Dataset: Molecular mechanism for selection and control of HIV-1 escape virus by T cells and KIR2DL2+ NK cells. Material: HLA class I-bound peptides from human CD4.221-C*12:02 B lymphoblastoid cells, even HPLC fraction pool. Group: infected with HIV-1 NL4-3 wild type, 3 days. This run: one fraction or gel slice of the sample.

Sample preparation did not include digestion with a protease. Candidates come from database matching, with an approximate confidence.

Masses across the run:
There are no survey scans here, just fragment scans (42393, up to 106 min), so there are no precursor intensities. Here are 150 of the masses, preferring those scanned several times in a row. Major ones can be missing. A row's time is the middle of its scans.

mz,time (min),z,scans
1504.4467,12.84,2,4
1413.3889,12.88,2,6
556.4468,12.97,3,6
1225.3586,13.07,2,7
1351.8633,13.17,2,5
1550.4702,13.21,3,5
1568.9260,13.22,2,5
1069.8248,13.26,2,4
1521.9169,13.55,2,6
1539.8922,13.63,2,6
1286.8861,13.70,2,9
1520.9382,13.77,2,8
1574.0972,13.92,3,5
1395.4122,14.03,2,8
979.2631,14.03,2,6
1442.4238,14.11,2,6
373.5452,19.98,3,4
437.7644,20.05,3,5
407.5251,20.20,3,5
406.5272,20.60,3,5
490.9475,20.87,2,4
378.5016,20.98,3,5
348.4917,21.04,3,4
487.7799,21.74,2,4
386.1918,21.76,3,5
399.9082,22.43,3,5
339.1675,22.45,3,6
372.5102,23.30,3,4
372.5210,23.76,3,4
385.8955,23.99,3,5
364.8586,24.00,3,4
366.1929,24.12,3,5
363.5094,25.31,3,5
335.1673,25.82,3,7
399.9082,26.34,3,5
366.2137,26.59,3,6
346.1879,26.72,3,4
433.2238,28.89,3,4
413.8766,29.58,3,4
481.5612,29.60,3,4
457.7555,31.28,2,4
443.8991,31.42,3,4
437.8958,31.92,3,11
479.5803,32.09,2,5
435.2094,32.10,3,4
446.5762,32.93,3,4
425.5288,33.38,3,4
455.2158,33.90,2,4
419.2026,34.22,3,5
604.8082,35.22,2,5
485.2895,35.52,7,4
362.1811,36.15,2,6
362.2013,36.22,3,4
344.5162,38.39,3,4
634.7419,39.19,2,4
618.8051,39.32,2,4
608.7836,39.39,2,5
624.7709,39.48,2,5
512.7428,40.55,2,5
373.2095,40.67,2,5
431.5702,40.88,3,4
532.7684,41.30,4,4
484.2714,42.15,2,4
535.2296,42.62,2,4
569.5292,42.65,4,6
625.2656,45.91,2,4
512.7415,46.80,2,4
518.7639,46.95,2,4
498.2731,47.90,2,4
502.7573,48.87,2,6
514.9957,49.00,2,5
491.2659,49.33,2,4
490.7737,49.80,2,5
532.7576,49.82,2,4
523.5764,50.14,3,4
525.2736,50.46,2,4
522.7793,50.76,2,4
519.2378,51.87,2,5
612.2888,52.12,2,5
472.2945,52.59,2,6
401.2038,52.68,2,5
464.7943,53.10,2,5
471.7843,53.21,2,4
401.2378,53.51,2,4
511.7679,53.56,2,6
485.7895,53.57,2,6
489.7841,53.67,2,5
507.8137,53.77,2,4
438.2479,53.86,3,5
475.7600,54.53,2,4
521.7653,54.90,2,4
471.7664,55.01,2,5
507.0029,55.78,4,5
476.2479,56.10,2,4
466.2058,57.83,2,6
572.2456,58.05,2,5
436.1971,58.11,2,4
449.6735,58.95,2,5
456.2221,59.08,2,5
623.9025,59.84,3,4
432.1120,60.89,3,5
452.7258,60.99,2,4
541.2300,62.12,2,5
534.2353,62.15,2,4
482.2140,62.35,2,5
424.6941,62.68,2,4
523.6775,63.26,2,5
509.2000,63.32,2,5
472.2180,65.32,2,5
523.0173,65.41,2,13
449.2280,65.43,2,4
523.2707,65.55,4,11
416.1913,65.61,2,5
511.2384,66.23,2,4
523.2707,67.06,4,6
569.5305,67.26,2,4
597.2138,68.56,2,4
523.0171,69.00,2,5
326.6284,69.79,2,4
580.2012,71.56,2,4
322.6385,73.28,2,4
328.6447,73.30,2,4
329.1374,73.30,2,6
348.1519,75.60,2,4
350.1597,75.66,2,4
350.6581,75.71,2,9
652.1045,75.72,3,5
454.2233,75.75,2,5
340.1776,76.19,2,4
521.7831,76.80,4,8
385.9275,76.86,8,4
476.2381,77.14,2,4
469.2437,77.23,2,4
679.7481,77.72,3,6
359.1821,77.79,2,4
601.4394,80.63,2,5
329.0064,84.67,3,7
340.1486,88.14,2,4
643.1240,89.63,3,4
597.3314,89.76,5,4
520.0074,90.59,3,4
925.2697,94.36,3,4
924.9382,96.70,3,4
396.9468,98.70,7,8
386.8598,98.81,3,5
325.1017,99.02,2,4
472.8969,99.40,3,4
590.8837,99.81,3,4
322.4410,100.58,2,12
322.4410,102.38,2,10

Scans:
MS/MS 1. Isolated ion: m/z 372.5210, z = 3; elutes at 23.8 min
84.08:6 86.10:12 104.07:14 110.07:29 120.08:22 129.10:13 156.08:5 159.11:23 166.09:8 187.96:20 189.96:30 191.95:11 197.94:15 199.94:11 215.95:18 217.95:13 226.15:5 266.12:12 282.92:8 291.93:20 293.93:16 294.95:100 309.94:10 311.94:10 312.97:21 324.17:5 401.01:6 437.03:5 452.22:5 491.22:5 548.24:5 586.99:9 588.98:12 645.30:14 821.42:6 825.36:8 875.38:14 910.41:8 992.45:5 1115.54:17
Match: HSKENPKEF
Est. probability: 0.60
Protein: RNA ligase 1 (RLIG1, Q8N999), if the peptide is right
Ions assigned: 84.08 -> imm K-NH3, 110.07 -> imm H, 120.08 -> imm F, 166.09 -> y1, 821.42 -> b7, 1115.54 -> p

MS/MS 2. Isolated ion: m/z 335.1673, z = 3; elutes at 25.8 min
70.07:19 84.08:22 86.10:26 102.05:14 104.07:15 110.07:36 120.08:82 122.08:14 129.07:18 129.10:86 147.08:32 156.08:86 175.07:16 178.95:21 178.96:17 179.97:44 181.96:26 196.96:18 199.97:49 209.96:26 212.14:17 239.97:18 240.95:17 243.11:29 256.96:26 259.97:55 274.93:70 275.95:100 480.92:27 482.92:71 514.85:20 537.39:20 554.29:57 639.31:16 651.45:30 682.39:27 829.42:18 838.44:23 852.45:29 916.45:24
Match: SSM[Oxidation]KPTLSH
Est. probability: 0.99
Protein: Zinc finger MIZ domain-containing protein 1 (ZMIZ1, Q9ULJ6)
Ions assigned: 70.07 -> imm P, 84.08 -> imm K-NH3, 86.10 -> imm L/I, 110.07 -> imm H, 147.08 -> a2, 156.08 -> y1, 175.07 -> b2, 243.11 -> y2, 554.29 -> y5, 682.39 -> y6, 829.42 -> y7, 852.45 -> y8-CH4SO, 916.45 -> y8

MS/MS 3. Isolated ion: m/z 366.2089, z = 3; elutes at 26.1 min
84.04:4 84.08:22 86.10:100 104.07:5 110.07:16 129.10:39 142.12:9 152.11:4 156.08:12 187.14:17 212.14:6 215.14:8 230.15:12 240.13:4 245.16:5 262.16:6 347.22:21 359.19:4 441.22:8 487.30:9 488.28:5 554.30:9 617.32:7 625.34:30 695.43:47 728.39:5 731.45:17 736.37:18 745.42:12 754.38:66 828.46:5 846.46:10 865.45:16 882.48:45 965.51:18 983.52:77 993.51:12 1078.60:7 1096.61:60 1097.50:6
Match: LTKEAIREH
Est. probability: 0.99
Protein: Transcription elongation factor A protein 1 (TCEA1, P23193)
Ions assigned: 84.04 -> imm E-H2O, 84.08 -> imm K-NH3, 86.10 -> imm L/I, 110.07 -> imm H, 156.08 -> y1, 187.14 -> a2, 212.14 -> internal TK-H2O, 215.14 -> b2, 230.15 -> internal TK, 359.19 -> internal TKE, 441.22 -> y3, 554.30 -> y4, 625.34 -> y5, 736.37 -> y6-H2O, 754.38 -> y6, 865.45 -> y7-NH3, 882.48 -> y7, 965.51 -> y8-H2O, 983.52 -> y8, 1096.61 -> p

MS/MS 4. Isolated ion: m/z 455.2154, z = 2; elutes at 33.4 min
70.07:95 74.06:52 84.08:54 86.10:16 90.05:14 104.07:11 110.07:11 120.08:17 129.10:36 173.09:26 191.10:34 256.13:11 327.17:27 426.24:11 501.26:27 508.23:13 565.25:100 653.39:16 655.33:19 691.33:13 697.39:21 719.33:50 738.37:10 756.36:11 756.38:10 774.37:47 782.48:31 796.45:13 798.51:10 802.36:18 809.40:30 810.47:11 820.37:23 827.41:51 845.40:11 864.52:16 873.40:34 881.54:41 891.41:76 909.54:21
Match: RM[Oxidation]FGGPGTA
Est. probability: 0.99
Protein: Vimentin (VIM, P08670)
Ions assigned: 70.07 -> imm P, 74.06 -> imm T, 90.05 -> y1, 120.08 -> imm F, 173.09 -> y2-H2O, 191.10 -> y2, 256.13 -> internal PGT, 327.17 -> y4-H2O, 501.26 -> b5-CH4SO, 508.23 -> b4, 565.25 -> b5, 655.33 -> b7-CH4SO, 691.33 -> a7, 719.33 -> b7, 802.36 -> b8-H2O, 820.37 -> b8

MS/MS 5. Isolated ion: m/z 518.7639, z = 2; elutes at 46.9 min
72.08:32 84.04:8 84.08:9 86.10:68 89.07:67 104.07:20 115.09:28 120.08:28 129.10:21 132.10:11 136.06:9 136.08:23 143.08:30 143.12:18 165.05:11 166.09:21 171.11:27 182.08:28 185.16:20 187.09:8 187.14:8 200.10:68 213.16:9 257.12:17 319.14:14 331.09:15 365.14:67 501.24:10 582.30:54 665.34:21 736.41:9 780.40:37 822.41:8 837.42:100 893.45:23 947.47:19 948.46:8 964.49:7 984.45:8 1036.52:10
Match: AQGPTPRYF
Est. probability: 0.99
Protein: Acyl-CoA (8-3)-desaturase (FADS1, O60427)
Ions assigned: 84.04 -> imm Q-NH3, 120.08 -> imm F, 136.08 -> imm Y, 166.09 -> y1, 200.10 -> b2, 257.12 -> b3, 582.30 -> y4, 665.34 -> y5-H2O, 780.40 -> y6, 837.42 -> y7, 947.47 -> y8-H2O, 948.46 -> y8-NH3, 1036.52 -> p

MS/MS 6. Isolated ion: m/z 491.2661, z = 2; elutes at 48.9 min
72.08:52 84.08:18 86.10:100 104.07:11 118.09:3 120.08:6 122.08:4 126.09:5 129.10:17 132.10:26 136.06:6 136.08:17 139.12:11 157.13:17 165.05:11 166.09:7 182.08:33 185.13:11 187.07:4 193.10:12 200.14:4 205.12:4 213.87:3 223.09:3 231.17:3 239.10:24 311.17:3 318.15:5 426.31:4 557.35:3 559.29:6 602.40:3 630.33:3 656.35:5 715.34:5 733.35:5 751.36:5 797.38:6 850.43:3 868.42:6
Match: KAFTESSVL
Est. probability: 0.90
Protein: Zinc finger protein 596 (ZNF596, Q8TC21)
Ions assigned: 72.08 -> imm V, 84.08 -> imm K-NH3, 86.10 -> imm L/I, 120.08 -> imm F, 132.10 -> y1, 200.14 -> b2, 231.17 -> y2, 733.35 -> b7-H2O, 751.36 -> b7, 850.43 -> b8

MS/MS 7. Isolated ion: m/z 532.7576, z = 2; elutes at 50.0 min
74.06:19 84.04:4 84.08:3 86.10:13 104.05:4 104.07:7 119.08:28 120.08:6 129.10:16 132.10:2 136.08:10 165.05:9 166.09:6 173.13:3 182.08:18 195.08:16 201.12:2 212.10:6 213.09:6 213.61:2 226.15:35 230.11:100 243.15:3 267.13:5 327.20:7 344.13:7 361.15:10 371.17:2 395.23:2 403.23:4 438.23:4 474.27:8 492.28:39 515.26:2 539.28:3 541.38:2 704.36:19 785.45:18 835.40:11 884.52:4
Match: TQMPDPKTF
Est. probability: 0.99
Protein: Zinc finger protein 706 (ZNF706, Q9Y5V0)
Ions assigned: 74.06 -> a1, 84.04 -> imm Q-NH3, 84.08 -> imm K-NH3, 104.05 -> imm M, 120.08 -> imm F, 166.09 -> y1, 212.10 -> b2-H2O, 213.09 -> b2-NH3, 226.15 -> internal PK, 230.11 -> b2, 267.13 -> y2, 327.20 -> internal PKT, 344.13 -> b3-NH3, 361.15 -> b3, 395.23 -> y3, 438.23 -> internal PDPK, 474.27 -> y4-H2O, 492.28 -> y4, 539.28 -> internal PDPKT, 704.36 -> y6, 835.40 -> y7

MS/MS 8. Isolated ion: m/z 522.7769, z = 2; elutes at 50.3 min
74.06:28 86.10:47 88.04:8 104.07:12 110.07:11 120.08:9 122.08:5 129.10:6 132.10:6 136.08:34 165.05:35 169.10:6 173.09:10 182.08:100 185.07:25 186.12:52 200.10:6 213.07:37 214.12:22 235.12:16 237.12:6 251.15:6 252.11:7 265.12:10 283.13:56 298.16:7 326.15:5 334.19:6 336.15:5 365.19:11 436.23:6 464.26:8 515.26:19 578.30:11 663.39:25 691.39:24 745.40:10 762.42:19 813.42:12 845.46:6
Match: NVIHNLATY
Est. probability: 0.99
Protein: ORM1-like protein 2 (ORMDL2, Q53FV1)
Ions assigned: 74.06 -> imm T, 86.10 -> imm L/I, 110.07 -> imm H, 136.08 -> imm Y, 173.09 -> internal AT, 182.08 -> y1, 186.12 -> a2, 214.12 -> b2, 251.15 -> internal IH, 252.11 -> internal HN, 265.12 -> y2-H2O, 283.13 -> y2, 336.15 -> y3-H2O, 365.19 -> internal IHN, 436.23 -> internal HNLA, 464.26 -> b4, 578.30 -> b5, 663.39 -> a6, 691.39 -> b6, 745.40 -> b7-NH3, 762.42 -> b7, 813.42 -> y7-H2O, 845.46 -> b8-H2O

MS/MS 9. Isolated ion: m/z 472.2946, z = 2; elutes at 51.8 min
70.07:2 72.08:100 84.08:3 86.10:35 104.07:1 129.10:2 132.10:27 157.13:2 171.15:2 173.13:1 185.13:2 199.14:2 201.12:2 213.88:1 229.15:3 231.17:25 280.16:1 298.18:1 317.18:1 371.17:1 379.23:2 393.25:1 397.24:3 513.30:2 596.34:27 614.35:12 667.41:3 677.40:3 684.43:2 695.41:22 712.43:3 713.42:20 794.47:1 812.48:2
Match: KSTPVTVVL
Est. probability: 0.99
Protein: 116 kDa U5 small nuclear ribonucleoprotein component (EFTUD2, Q15029)
Ions assigned: 70.07 -> imm P, 72.08 -> imm V, 84.08 -> imm K-NH3, 86.10 -> imm L/I, 132.10 -> y1, 171.15 -> internal VV-CO, 173.13 -> internal VT-CO, 199.14 -> internal VV, 201.12 -> internal VT, 231.17 -> y2, 280.16 -> internal TPV-H2O, 298.18 -> internal TPV, 317.18 -> b3, 397.24 -> internal PVTV, 513.30 -> b5, 596.34 -> b6-H2O, 614.35 -> b6, 695.41 -> b7-H2O, 713.42 -> b7, 794.47 -> b8-H2O, 812.48 -> b8

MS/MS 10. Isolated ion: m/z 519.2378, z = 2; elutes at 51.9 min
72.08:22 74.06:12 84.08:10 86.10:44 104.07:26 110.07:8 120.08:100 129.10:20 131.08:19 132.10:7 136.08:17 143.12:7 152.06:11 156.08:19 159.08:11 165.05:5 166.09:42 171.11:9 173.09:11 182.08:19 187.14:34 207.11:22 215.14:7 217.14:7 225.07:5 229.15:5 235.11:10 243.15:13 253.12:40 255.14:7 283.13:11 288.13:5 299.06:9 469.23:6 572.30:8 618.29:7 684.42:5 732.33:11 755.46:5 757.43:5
Match: ASFNDTFVH
Est. probability: 0.99
Protein: Small ribosomal subunit protein uS11 (RPS14, P62263)
Ions assigned: 72.08 -> imm V, 74.06 -> imm T, 110.07 -> imm H, 120.08 -> imm F, 131.08 -> a2, 156.08 -> y1, 159.08 -> b2, 255.14 -> y2, 288.13 -> b3-H2O, 618.29 -> y5, 732.33 -> y6

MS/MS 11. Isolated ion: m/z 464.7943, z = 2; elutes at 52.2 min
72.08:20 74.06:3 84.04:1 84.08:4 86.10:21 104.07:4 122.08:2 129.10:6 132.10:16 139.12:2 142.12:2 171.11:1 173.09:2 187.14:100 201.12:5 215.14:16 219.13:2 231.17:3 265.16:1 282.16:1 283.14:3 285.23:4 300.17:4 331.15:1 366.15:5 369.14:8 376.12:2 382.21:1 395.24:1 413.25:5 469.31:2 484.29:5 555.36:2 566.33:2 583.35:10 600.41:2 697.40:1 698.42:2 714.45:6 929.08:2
Match: TINGKIAVL
Est. probability: 0.95
Protein: Disintegrin and metalloproteinase domain-containing protein 28 (ADAM28, Q9UKQ2)
Ions assigned: 72.08 -> imm V, 74.06 -> a1, 84.08 -> imm K-NH3, 86.10 -> imm L/I, 132.10 -> y1, 171.11 -> internal AV, 187.14 -> a2, 215.14 -> b2, 231.17 -> y2, 300.17 -> internal NGK, 413.25 -> internal INGK, 600.41 -> y6, 698.42 -> b7, 714.45 -> y7

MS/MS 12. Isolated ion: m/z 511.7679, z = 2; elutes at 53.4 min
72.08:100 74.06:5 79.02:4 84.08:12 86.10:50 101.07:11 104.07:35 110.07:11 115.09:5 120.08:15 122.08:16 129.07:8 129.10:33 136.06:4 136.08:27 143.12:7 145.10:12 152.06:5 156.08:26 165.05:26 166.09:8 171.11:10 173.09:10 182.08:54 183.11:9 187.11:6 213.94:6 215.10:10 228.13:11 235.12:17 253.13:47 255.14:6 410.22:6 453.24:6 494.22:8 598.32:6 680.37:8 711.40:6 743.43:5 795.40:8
Match: GAVDGGLSIPH
Est. probability: 0.99
Protein: Large ribosomal subunit protein uL18 (RPL5, P46777)
Ions assigned: 72.08 -> imm V, 86.10 -> imm L/I, 101.07 -> a2, 110.07 -> imm H, 129.07 -> b2, 143.12 -> internal AV-CO, 156.08 -> y1, 171.11 -> internal AV, 187.11 -> internal VD-CO, 215.10 -> internal VD, 228.13 -> b3, 235.12 -> y2-H2O, 253.13 -> y2, 453.24 -> y4, 680.37 -> y7, 795.40 -> y8

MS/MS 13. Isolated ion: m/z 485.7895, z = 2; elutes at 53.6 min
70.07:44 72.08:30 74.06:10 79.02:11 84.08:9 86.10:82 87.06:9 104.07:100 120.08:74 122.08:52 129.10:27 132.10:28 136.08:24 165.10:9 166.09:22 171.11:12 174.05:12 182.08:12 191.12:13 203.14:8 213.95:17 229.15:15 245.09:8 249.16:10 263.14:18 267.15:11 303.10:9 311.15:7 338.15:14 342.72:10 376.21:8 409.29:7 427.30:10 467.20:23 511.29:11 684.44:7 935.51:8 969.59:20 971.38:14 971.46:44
Match: FAKLPPNAL
Est. probability: 0.90
Protein: Enoyl-CoA delta isomerase 2 (ECI2, O75521)
Ions assigned: 70.07 -> imm P, 84.08 -> imm K-NH3, 86.10 -> imm L/I, 87.06 -> imm N, 120.08 -> imm F, 132.10 -> y1, 191.12 -> a2, 203.14 -> y2, 376.21 -> b7-NH3^2+, 511.29 -> y5

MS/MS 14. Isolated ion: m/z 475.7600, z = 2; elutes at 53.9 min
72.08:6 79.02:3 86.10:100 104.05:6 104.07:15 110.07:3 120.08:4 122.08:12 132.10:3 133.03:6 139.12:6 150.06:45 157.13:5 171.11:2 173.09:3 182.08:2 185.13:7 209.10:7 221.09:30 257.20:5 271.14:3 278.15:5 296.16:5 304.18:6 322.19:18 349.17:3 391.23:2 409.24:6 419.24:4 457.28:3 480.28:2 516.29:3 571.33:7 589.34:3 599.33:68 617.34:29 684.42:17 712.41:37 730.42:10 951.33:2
Match: HAIPPTLAM
Est. probability: 0.99
Protein: CCR4-NOT transcription complex subunit 1 (CNOT1, A5YKK6)
Ions assigned: 86.10 -> imm L/I, 104.05 -> imm M, 110.07 -> imm H, 150.06 -> y1, 157.13 -> internal AI-CO, 185.13 -> internal AI, 209.10 -> b2, 221.09 -> y2, 278.15 -> internal PPT-H2O, 296.16 -> internal PPT, 304.18 -> b3-H2O, 322.19 -> b3, 409.24 -> internal IPPT, 419.24 -> b4, 480.28 -> internal PPTLA, 516.29 -> b5, 589.34 -> a6, 599.33 -> b6-H2O, 617.34 -> b6, 712.41 -> b7-H2O, 730.42 -> b7

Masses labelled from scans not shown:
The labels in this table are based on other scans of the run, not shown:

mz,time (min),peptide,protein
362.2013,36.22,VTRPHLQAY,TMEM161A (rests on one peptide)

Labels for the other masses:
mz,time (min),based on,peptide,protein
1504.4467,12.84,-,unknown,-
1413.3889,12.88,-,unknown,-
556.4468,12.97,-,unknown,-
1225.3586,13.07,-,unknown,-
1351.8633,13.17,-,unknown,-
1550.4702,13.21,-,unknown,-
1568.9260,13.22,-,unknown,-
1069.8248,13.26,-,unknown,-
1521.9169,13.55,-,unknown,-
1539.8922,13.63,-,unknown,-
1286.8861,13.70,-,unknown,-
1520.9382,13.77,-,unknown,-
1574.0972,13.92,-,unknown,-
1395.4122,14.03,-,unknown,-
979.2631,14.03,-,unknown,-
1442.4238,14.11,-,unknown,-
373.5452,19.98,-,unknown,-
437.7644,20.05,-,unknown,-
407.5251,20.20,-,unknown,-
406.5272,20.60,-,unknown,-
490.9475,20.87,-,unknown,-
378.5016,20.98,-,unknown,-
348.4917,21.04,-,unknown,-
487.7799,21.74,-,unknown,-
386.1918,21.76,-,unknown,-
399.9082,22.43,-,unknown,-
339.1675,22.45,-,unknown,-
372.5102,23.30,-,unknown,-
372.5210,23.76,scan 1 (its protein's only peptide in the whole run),HSKENPKEF (uncertain),"RLIG1, if the peptide is right (rests on one peptide)"
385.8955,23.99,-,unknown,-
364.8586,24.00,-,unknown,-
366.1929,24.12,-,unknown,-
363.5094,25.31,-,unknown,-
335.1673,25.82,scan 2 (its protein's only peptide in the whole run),SSM[Oxidation]KPTLSH,ZMIZ1 (rests on one peptide)
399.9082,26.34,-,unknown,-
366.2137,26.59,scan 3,LTKEAIREH,TCEA1
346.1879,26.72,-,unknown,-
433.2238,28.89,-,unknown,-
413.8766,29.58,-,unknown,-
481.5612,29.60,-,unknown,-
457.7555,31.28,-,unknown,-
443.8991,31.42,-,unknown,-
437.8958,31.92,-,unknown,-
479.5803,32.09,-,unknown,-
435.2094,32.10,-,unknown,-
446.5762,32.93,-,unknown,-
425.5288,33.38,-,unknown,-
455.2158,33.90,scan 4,RM[Oxidation]FGGPGTA,VIM
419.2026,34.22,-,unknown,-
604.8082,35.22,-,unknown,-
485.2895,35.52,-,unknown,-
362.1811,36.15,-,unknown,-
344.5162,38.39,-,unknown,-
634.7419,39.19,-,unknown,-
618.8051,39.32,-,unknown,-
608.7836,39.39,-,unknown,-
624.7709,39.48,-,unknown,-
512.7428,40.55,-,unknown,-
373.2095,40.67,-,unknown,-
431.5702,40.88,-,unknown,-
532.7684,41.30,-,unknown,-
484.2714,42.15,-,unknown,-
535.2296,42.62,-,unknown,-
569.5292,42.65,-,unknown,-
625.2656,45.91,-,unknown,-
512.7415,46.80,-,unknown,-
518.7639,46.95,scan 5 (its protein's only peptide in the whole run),AQGPTPRYF,FADS1 (rests on one peptide)
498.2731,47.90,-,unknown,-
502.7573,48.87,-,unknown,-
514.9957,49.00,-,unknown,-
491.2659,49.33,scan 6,KAFTESSVL,ZNF596
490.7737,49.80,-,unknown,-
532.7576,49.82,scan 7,TQMPDPKTF,ZNF706
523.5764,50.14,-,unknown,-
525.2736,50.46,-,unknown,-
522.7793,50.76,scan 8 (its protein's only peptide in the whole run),NVIHNLATY,ORMDL2 (rests on one peptide)
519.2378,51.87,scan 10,ASFNDTFVH,RPS14
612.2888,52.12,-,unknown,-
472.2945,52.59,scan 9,KSTPVTVVL,EFTUD2
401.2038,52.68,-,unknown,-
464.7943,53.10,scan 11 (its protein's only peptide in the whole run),TINGKIAVL,ADAM28 (rests on one peptide)
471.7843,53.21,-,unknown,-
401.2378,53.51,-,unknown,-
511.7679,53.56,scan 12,GAVDGGLSIPH,RPL5
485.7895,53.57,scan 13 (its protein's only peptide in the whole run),FAKLPPNAL,ECI2 (rests on one peptide)
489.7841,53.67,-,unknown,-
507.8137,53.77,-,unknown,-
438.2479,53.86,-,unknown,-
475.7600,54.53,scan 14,HAIPPTLAM,CNOT1
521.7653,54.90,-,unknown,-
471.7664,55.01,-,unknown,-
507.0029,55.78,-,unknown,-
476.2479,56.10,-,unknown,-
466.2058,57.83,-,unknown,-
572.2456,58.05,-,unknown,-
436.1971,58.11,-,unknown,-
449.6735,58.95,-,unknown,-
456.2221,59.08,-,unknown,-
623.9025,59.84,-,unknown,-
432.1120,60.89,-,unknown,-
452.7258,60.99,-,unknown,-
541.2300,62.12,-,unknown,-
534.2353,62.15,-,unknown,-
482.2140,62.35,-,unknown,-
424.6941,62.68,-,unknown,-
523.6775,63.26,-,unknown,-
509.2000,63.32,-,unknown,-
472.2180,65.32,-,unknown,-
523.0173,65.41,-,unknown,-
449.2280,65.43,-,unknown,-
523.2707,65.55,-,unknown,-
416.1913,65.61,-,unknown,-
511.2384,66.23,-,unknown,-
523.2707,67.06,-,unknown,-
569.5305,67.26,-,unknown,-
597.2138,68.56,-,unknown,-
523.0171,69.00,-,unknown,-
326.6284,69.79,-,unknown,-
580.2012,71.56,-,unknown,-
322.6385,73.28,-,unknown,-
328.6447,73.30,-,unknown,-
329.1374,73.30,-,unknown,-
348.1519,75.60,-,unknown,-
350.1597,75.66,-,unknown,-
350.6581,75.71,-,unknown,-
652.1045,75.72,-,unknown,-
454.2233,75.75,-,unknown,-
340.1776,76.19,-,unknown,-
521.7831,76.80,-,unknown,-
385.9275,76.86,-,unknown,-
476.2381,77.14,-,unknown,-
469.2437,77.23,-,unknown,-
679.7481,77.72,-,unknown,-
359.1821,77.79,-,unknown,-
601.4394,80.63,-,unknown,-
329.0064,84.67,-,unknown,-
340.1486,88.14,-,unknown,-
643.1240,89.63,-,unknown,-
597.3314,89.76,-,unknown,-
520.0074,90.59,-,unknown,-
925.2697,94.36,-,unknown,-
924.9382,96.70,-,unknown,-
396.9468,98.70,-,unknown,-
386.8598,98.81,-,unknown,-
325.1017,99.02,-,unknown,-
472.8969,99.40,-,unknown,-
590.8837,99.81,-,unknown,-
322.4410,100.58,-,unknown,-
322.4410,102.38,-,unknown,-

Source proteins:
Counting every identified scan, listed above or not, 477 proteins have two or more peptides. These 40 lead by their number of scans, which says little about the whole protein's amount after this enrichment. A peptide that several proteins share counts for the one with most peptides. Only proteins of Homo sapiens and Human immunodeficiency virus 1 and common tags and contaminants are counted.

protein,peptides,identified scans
"Vimentin (VIM, P08670)",30,60
"Alpha-enolase (ENO1, P06733)",23,39
"HLA class I histocompatibility antigen, C alpha chain (HLA-C, P10321)",21,36
"Cystatin-C (CST3, P01034)",10,21
"Beta-2-microglobulin (B2M, P61769)",11,20
"Hemoglobin subunit alpha (HBA, P01966, Bos taurus), a common contaminant",7,18
"Small ribosomal subunit protein eS17 (RPS17, P08708)",5,17
"Splicing factor 3B subunit 2 (SF3B2, Q13435)",2,17
"Transferrin receptor protein 1 (TFRC, P02786)",11,15
"CCR4-NOT transcription complex subunit 1 (CNOT1, A5YKK6)",5,15
"RNA-binding protein 14 (RBM14, Q96PK6)",10,13
"Sequestosome-1 (SQSTM1, Q13501)",10,13
"Small ribosomal subunit protein uS19 (RPS15, P62841)",4,13
"C-C chemokine receptor type 7 (CCR7, P32248)",9,12
"Elongation factor 1-alpha 1 (EEF1A1, P68104) (or a close relative)",8,12
"Fatty acid synthase (FASN, P49327)",8,12
"T-complex protein 1 subunit epsilon (CCT5, P48643)",7,12
"Equilibrative nucleobase transporter 1 (SLC43A3, Q8NBI5)",10,11
"ATP synthase F(1) complex subunit beta, mitochondrial (ATP5F1B, P06576)",8,11
"Non-selective voltage-gated ion channel VDAC3 (VDAC3, Q9Y277)",8,11
"Ubiquitin-like FUBI-ribosomal protein eS30 fusion protein (FAU, P62861)",7,11
"E3 SUMO-protein ligase RanBP2 (RANBP2, P49792)",6,11
"CD83 antigen (CD83, Q01151)",6,11
"Heat shock protein HSP 90-beta (HSP90AB1, P08238) (or a close relative)",10,10
"Histone H2B type 1-K (H2BC12, O60814) (or a close relative)",8,10
"Large ribosomal subunit protein uL2 (RPL8, P62917)",6,10
"Heat shock cognate 71 kDa protein (HSPA8, P11142)",6,10
"T-complex protein 1 subunit theta (CCT8, P50990)",6,10
"Immunoglobulin G-binding protein A (spa, P38507, Staphylococcus aureus), a common contaminant",6,10
"Large ribosomal subunit protein eL30 (RPL30, P62888)",3,10
"Large ribosomal subunit protein eL36 (RPL36, Q9Y3U8)",2,10
"Heterogeneous nuclear ribonucleoprotein A1 (HNRNPA1, P09651) (or a close relative)",9,9
"Activating signal cointegrator 1 complex subunit 3 (ASCC3, Q8N3C0)",6,9
"Plexin-B2 (PLXNB2, O15031)",6,9
"Neuroblast differentiation-associated protein AHNAK (AHNAK, Q09666)",4,9
"Transmembrane 9 superfamily member 2 (TM9SF2, Q99805)",6,8
"Cation-independent mannose-6-phosphate receptor (IGF2R, P11717)",6,8
"Lamina-associated polypeptide 2, isoform alpha (TMPO, P42166)",5,8
"HLA class II histocompatibility antigen, DRB1 beta chain (HLA-DRB1, P01911) (or a close relative)",5,8
"Polyadenylate-binding protein 1 (PABPC1, P11940)",4,8